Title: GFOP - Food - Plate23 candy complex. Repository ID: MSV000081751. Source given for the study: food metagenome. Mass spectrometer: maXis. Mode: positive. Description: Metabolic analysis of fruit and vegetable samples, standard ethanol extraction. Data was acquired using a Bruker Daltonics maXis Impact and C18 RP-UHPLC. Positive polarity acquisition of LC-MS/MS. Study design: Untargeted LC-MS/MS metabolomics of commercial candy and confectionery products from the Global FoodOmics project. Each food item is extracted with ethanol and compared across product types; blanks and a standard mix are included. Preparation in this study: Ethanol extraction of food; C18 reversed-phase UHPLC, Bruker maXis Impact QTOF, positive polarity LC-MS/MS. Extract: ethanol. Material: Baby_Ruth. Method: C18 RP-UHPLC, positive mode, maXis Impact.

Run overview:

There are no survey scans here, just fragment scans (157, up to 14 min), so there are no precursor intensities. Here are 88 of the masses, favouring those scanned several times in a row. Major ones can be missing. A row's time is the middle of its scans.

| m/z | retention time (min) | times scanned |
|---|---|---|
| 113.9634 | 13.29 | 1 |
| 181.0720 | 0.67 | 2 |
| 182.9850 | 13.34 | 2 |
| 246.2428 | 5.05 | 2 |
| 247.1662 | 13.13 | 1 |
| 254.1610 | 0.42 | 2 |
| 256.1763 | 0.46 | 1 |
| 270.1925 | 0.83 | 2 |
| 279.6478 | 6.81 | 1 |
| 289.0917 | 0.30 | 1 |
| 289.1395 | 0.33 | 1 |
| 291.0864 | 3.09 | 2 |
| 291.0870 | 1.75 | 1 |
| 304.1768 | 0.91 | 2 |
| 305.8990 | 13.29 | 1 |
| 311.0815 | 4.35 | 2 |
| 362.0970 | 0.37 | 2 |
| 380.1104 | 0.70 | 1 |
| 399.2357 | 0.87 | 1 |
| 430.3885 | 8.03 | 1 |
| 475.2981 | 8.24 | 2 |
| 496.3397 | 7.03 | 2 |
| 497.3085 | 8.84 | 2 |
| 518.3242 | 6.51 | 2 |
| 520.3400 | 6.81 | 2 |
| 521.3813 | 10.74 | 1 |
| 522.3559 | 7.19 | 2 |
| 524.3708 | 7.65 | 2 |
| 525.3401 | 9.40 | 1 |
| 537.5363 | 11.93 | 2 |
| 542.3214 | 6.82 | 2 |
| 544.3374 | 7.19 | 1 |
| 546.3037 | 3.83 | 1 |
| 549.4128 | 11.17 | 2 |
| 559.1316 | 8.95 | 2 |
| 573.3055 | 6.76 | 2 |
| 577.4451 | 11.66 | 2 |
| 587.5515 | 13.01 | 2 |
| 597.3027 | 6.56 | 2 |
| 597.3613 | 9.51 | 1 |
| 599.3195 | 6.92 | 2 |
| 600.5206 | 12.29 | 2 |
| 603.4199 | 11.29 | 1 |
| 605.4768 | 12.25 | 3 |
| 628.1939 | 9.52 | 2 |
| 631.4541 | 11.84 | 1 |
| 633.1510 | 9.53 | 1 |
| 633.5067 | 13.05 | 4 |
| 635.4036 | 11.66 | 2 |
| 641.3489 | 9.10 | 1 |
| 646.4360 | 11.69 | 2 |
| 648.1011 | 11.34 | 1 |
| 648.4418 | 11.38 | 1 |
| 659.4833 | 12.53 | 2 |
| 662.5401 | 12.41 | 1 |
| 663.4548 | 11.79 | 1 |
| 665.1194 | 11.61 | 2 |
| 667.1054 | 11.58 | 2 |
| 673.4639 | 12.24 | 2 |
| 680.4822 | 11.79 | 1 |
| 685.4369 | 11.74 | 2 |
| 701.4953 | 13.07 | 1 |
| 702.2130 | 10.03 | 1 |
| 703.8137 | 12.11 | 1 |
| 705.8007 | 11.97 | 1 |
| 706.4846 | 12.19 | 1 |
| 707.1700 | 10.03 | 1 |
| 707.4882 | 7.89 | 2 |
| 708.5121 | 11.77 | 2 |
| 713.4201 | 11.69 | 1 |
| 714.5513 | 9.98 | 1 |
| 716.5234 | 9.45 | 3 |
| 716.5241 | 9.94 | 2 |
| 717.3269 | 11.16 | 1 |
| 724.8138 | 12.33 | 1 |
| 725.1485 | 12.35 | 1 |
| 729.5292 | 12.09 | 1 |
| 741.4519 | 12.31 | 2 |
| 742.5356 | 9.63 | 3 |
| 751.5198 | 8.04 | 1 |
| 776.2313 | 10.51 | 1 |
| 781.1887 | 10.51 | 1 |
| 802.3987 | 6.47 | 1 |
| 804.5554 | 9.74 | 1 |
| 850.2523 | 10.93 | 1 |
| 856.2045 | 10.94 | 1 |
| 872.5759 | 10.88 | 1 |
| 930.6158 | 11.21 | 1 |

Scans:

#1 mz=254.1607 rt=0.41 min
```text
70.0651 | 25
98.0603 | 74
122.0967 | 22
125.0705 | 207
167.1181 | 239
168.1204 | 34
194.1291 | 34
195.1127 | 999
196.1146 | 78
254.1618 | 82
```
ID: Tentatively Verpacamide A, NC(N)=NCCCC1NC(=O)C2CCCN2C1=O or a related isomer (C11H19N5O2, [M+H]+). Confidence 0.68.
Peaks: 98.0603 = C5H8NO+; 125.0705 = C6H9N2O+; 167.1181 = C9H15N2O+; 195.1127 = C10H15N2O2+; 254.1618 = C11H20N5O2+ precursor

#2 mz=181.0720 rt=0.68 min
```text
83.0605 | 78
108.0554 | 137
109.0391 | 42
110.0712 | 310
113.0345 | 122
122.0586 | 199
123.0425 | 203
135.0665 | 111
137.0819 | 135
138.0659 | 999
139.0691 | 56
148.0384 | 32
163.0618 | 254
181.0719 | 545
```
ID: Putatively Theobromine (C7H8N4O2, [M+H]+): Cn1cnc2c1c(=O)[nH]c(=O)n2C.
Peaks: 83.0605 = C4H7N2+; 108.0554 = C5H6N3+; 109.0391 = C5H5N2O+; 110.0712 = C5H8N3+; 113.0345 = C4H5N2O2+; 122.0586 = C5H6N4+•; 123.0425 = C5H5N3O+•; 135.0665 = C6H7N4+; 137.0819 = C6H9N4+; 138.0659 = C6H8N3O+; 163.0618 = C7H7N4O+; 181.0719 = C7H9N4O2+ precursor

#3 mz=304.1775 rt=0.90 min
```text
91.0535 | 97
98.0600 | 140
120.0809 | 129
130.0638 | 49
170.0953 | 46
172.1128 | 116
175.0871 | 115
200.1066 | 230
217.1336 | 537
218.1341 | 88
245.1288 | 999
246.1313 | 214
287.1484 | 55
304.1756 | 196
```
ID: Likely N=C(N)NCCCC1NC(=O)C(Cc2ccccc2)NC1=O or a close isomer (C15H21N5O2, [M+H]+). Confidence 0.79.
Peaks: 91.0535 = C7H7+; 98.0600 = C5H8NO+; 120.0809 = C8H10N+; 170.0953 = C12H12N+; 175.0871 = C10H11N2O+; 200.1066 = C13H14NO+; 217.1336 = C13H17N2O+; 245.1288 = C14H17N2O2+; 304.1756 = C15H22N5O2+ precursor

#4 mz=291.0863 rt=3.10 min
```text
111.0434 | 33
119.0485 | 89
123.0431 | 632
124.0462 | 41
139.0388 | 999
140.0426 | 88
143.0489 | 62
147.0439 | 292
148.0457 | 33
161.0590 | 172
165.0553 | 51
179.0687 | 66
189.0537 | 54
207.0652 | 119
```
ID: epicatechin, C15H14O6, [M+H]+, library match (level 2). SMILES Oc1cc(O)c2c(c1)OC(c1ccc(O)c(O)c1)C(O)C2 Alternative with the same formula: 3`,4,4`,5,7-Pentahydroxyflavan (Oc1cc(O)c2c(c1)OC(c1ccc(O)c(O)c1)CC2O).
Peaks: 111.0434 = C6H7O2+; 119.0485 = C8H7O+; 123.0431 = C7H7O2+; 139.0388 = C7H7O3+; 143.0489 = C10H7O+; 147.0439 = C9H7O2+; 161.0590 = C10H9O2+; 189.0537 = C11H9O3+; 207.0652 = C11H11O4+

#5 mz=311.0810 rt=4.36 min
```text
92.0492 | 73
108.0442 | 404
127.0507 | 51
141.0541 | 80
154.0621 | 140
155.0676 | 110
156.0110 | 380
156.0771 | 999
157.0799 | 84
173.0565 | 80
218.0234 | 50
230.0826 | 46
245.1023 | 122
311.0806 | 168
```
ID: Likely Sulfadimethoxine, COc1cc(NS(=O)(=O)c2ccc(N)cc2)nc(OC)n1 (C12H14N4O4S, [M+H]+). Confidence 0.79.
Peaks: 92.0492 = C6H6N+ from *c1ccc(N)cc1; 108.0442 = C6H6NO+; 127.0507 = C5H7N2O2+; 141.0541 = C7H9O3+; 154.0621 = C8H10O3+•; 155.0676 = C6H9N3O2+•; 156.0110 = C6H6NO2S+ from *S(=O)(=O)c1ccc(N)cc1; 156.0771 = C6H10N3O2+ from *Nc1cc(OC)nc(OC)n1; 218.0234 = C6H8N3O4S+ from *S(=O)(=O)Nc1cc(OC)nc(OC)n1; 245.1023 = C12H13N4O2+; 311.0806 = C12H15N4O4S+ precursor
Structure candidates for C12H14N4O4S [M+H]+, most likely first: Sulfadimethoxine, COc1cc(NS(=O)(=O)c2ccc(N)cc2)nc(OC)n1, p=0.79; sulphamoprine, COc1cc(OC)nc(NS(=O)(=O)c2ccc(N)cc2)n1, p=0.09; Sulfadoxine, COc1ncnc(NS(=O)(=O)c2ccc(N)cc2)c1OC, p=0.05; other, p=0.07

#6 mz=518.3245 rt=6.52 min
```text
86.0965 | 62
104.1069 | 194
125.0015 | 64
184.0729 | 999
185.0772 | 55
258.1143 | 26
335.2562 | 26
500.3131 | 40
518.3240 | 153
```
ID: lysophosphatidylcholine; LPC 18:3; C26H48NO7P; [M+H]+.
Peaks: 86.0965 = C5H12N+; 104.1069 = C5H14NO+; 184.0729 = C5H15NO4P+; 518.3240 = C26H49NO7P+ precursor

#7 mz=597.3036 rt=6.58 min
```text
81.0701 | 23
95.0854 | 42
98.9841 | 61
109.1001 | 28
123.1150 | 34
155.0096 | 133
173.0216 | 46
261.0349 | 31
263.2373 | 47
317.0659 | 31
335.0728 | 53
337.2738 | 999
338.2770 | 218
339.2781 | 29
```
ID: A weak lead: LPI 18:2, C27H49O12P, [M+H]+. Confidence 0.67.
Peaks: 95.0854 = C7H11+; 98.9841 = H4O4P+; 155.0096 = C3H8O5P+; 263.2373 = C18H31O+; 335.0728 = C9H20O11P+; 337.2738 = C21H37O3+

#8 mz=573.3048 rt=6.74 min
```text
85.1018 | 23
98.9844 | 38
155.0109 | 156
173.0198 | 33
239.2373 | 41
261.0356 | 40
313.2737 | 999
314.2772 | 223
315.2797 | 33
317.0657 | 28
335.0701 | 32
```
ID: Probably LPI 16:0, C25H49O12P, as [M+H]+. Confidence 0.90.
Peaks: 155.0109 = C3H8O5P+; 239.2373 = C16H31O+; 261.0356 = C6H14O9P+; 313.2737 = C19H37O3+

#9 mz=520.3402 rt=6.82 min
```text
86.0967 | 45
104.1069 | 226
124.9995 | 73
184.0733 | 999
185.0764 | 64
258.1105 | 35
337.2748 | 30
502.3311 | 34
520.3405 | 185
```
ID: lysophosphatidylcholine; LPC 18:2; C26H50NO7P; [M+H]+.
Peaks: 86.0967 = C5H12N+; 104.1069 = C5H14NO+; 124.9995 = C2H6O4P+; 184.0733 = C5H15NO4P+; 520.3405 = C26H51NO7P+ precursor

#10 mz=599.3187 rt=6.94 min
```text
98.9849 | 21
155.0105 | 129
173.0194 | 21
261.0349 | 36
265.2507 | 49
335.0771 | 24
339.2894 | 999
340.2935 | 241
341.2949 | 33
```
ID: Probably LPI 18:1, C27H51O12P, as [M+H]+. This scan alone may not settle the call. Confidence 0.84.
Peaks: 155.0105 = C3H8O5P+; 339.2894 = C21H39O3+

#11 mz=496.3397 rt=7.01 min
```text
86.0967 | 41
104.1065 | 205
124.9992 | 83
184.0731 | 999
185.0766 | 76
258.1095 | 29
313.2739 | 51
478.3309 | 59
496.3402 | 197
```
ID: Fragments are those of a lysophosphatidylcholine. Mass fits LPC 16:0, C24H50NO7P, as [M+H]+.
Peaks: 86.0967 = C5H12N+; 104.1065 = C5H14NO+; 124.9992 = C2H6O4P+; 184.0731 = C5H15NO4P+; 313.2739 = C19H37O3+; 496.3402 = C24H51NO7P+ precursor

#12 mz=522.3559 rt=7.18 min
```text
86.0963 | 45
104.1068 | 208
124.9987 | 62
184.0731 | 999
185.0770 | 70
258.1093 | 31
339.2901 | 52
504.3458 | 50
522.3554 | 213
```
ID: [M+H]+ of LPC 18:1, C26H52NO7P (rule-based lipid annotation).
Peaks: 86.0963 = C5H12N+; 104.1068 = C5H14NO+; 124.9987 = C2H6O4P+; 184.0731 = C5H15NO4P+; 522.3554 = C26H53NO7P+ precursor

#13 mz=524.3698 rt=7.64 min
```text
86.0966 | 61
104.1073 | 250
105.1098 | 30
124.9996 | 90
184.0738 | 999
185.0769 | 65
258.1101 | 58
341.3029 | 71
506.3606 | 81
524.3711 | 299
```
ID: [M+H]+ of LPC 18:0, C26H54NO7P (rule-based lipid annotation).
Peaks: 86.0966 = C5H12N+; 104.1073 = C5H14NO+; 124.9996 = C2H6O4P+; 184.0738 = C5H15NO4P+; 258.1101 = C8H21NO6P+; 506.3606 = C26H53NO6P+; 524.3711 = C26H55NO7P+ precursor

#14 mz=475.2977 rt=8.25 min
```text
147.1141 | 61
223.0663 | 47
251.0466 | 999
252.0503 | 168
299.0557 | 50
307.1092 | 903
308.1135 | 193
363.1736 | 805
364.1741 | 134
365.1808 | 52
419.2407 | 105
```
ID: Ion C28H44O4P+, likely [M+H]+ of C28H43O4P; structure open. Confidence 0.90.
Peaks: 251.0466 = C12H12O4P+; 307.1092 = C16H20O4P+

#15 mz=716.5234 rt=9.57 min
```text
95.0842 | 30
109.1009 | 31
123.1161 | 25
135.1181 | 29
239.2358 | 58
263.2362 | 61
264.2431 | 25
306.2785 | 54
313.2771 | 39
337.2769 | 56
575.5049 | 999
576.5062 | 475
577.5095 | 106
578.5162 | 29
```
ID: Level 3: PE 34:2 | C39H74NO8P | [M+H]+.
Peaks: 239.2358 = C16H31O+; 263.2362 = C18H31O+; 306.2785 = C20H36NO+

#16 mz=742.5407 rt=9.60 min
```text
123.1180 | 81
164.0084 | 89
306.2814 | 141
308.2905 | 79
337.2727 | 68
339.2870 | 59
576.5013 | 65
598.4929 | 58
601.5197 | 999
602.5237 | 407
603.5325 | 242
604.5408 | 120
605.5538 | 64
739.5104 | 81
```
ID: Fragments are those of a phosphatidylethanolamine. Mass fits PE 36:3, C41H76NO8P, as [M+H]+.
Peaks: 337.2727 = C21H37O3+; 598.4929 = C35H69NO4P+; 601.5197 = C39H69O4+; 603.5325 = C39H71O4+

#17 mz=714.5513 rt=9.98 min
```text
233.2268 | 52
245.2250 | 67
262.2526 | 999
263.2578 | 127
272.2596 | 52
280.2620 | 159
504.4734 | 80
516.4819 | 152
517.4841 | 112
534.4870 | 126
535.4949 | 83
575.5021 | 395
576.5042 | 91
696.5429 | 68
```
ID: A weak lead: HexCer 34:2;O3, C40H75NO9, [M+H]+. Confidence 0.54.
Peaks: 233.2268 = C17H29+; 245.2250 = C18H29+; 262.2526 = C18H32N+; 280.2620 = C18H34NO+; 517.4841 = C34H63NO2+•; 534.4870 = C34H64NO3+; 575.5021 = C37H67O4+

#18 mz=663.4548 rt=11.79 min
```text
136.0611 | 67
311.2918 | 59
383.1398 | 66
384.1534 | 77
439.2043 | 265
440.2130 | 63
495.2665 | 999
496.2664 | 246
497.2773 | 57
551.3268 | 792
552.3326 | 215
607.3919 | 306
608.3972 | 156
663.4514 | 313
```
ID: Putatively Tris(2,4-di-tert-butylphenyl)phosphate (C42H63O4P, [M+H]+): CC(C)(C)c1ccc(OP(=O)(Oc2ccc(C(C)(C)C)cc2C(C)(C)C)Oc2ccc(C(C)(C)C)cc2C(C)(C)C)c(C(C)(C)C)c1.
Peaks: 383.1398 = C22H24O4P+; 495.2665 = C30H40O4P+; 551.3268 = C34H48O4P+; 607.3919 = C38H56O4P+; 608.3972 = C38H57O4P+•; 663.4514 = C42H64O4P+ precursor

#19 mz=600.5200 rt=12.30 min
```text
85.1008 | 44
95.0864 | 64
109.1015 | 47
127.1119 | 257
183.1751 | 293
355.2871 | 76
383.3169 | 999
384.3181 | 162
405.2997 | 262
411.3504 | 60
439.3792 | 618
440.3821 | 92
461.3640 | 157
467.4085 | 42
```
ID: [M+NH4]+ of TG 32:0, C35H66O6 (rule-based lipid annotation).
Peaks: 85.1008 = C6H13+; 109.1015 = C8H13+; 127.1119 = C8H15O+; 467.4085 = C29H55O4+

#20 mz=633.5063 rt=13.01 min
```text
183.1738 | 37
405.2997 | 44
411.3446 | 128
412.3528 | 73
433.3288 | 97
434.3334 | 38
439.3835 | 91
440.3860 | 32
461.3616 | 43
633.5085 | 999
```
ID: Ion C37H70NaO6+, likely [M+Na]+ of C37H70O6; structure open. Confidence 0.95.
Peaks: 183.1738 = C12H23O+; 433.3288 = C25H46NaO4+; 633.5085 = C37H70NaO6+ precursor

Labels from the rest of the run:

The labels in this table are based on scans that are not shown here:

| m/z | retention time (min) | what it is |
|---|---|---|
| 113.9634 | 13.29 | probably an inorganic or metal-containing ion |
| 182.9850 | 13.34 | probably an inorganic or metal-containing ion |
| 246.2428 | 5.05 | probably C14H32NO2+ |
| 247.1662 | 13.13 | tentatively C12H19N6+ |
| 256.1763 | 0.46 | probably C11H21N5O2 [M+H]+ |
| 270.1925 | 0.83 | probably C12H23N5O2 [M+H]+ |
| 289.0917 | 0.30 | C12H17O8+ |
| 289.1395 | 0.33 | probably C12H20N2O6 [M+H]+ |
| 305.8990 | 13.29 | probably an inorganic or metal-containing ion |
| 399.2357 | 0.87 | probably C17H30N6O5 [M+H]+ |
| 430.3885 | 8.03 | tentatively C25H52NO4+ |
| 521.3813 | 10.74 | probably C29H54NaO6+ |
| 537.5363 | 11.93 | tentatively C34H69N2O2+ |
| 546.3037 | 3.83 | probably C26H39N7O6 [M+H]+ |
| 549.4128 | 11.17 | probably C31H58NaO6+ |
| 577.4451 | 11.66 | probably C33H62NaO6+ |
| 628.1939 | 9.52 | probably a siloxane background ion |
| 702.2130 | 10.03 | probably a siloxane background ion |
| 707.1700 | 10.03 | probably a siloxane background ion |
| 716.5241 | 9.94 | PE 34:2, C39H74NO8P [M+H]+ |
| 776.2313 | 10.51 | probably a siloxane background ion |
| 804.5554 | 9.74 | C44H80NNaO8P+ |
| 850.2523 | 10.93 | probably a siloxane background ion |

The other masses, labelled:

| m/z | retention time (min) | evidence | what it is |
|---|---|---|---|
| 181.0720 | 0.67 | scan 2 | putatively Theobromine, C7H8N4O2 [M+H]+ |
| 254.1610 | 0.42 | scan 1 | tentatively Verpacamide A or an isomer, C11H19N5O2 [M+H]+ |
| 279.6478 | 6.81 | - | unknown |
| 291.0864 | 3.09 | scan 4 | putatively epicatechin or an isomer, C15H14O6 [M+H]+ |
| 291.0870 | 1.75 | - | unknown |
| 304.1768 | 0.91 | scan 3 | likely N=C(N)NCCCC1NC(=O)C(Cc2ccccc2)NC1=O or an isomer, C15H21N5O2 [M+H]+ |
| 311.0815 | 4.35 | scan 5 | likely Sulfadimethoxine, C12H14N4O4S [M+H]+, often an added standard |
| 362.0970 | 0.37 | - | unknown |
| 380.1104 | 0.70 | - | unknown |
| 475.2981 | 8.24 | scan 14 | probably C28H43O4P [M+H]+ |
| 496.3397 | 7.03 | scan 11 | LPC 16:0, C24H50NO7P [M+H]+ |
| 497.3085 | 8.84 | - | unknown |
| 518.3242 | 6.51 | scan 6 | LPC 18:3, C26H48NO7P [M+H]+ |
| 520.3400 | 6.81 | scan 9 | LPC 18:2, C26H50NO7P [M+H]+ |
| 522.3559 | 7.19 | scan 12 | LPC 18:1, C26H52NO7P [M+H]+ |
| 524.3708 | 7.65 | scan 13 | LPC 18:0, C26H54NO7P [M+H]+ |
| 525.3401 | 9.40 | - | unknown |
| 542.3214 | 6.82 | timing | probably [M+Na]+ of the molecule that gives 520.3400 (LPC 18:2) |
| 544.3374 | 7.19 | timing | probably [M+Na]+ of the molecule that gives 522.3559 (LPC 18:1) |
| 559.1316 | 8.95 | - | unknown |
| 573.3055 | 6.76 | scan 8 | likely LPI 16:0, C25H49O12P [M+H]+ |
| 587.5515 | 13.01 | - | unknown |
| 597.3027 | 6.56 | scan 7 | tentatively LPI 18:2, C27H49O12P [M+H]+ |
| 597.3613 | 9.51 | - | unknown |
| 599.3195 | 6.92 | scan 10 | likely LPI 18:1, C27H51O12P [M+H]+ |
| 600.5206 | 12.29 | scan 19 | TG 32:0, C35H66O6 [M+NH4]+ |
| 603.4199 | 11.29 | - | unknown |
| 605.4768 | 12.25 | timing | probably [M+Na]+ of the molecule that gives 600.5206 (TG 32:0) |
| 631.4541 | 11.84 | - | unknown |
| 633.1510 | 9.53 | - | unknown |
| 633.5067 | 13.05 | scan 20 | probably C37H70O6 [M+Na]+ |
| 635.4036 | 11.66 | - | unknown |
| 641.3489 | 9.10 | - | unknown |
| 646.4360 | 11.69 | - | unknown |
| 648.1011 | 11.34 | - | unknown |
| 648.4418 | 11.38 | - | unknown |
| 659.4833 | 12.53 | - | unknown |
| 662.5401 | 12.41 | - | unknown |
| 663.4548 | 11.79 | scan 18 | putatively Tris(2,4-di-tert-butylphenyl)phosphate, C42H63O4P [M+H]+, usually a lab contaminant |
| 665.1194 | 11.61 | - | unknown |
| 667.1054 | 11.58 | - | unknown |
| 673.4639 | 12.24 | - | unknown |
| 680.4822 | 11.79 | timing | probably [M+NH4]+ of the molecule that gives 663.4548 (putatively Tris(2,4-di-tert-butylphenyl)phosphate), usually a lab contaminant |
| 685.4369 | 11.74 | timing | probably [M+Na]+ of the molecule that gives 663.4548 (putatively Tris(2,4-di-tert-butylphenyl)phosphate), usually a lab contaminant |
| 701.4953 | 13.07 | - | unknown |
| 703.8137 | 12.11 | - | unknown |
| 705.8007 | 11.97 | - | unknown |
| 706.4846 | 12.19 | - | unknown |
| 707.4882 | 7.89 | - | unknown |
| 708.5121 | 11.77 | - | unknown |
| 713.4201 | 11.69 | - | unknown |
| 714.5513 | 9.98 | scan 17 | tentatively HexCer 34:2;O3, C40H75NO9 [M+H]+ |
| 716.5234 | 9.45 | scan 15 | PE 34:2, C39H74NO8P [M+H]+ |
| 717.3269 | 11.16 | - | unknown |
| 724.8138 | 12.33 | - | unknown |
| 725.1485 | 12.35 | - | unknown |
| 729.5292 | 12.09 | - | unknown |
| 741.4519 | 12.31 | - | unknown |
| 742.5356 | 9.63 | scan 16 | PE 36:3, C41H76NO8P [M+H]+ |
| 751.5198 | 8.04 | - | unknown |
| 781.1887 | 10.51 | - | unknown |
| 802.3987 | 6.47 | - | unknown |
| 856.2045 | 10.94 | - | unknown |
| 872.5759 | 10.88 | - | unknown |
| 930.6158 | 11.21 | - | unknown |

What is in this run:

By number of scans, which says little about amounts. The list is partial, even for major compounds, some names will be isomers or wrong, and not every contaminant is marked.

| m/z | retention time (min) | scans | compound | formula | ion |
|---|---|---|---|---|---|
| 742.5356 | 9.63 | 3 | PE 36:3 | C41H76NO8P | [M+H]+ |
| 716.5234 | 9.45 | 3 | PE 34:2 | C39H74NO8P | [M+H]+ |
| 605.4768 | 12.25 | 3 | TG 32:0 | C35H66O6 | probably [M+Na]+ |
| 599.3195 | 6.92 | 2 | likely LPI 18:1 | C27H51O12P | [M+H]+ |
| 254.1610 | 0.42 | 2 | tentatively Verpacamide A or an isomer | C11H19N5O2 | [M+H]+ |
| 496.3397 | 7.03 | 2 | LPC 16:0 | C24H50NO7P | [M+H]+ |
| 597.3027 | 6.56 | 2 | tentatively LPI 18:2 | C27H49O12P | [M+H]+ |
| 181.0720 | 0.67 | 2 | putatively Theobromine | C7H8N4O2 | [M+H]+ |
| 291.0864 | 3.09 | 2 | putatively epicatechin or an isomer | C15H14O6 | [M+H]+ |
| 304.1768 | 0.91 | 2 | likely N=C(N)NCCCC1NC(=O)C(Cc2ccccc2)NC1=O or an isomer | C15H21N5O2 | [M+H]+ |
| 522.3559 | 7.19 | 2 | LPC 18:1 | C26H52NO7P | [M+H]+ |
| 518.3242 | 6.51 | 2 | LPC 18:3 | C26H48NO7P | [M+H]+ |
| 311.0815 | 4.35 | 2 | likely Sulfadimethoxine, often an added standard | C12H14N4O4S | [M+H]+ |
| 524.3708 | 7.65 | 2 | LPC 18:0 | C26H54NO7P | [M+H]+ |
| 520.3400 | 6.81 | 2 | LPC 18:2 | C26H50NO7P | [M+H]+ |
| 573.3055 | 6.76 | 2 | likely LPI 16:0 | C25H49O12P | [M+H]+ |
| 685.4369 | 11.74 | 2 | putatively Tris(2,4-di-tert-butylphenyl)phosphate, usually a lab contaminant | C42H63O4P | probably [M+Na]+ |
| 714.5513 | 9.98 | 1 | tentatively HexCer 34:2;O3 | C40H75NO9 | [M+H]+ |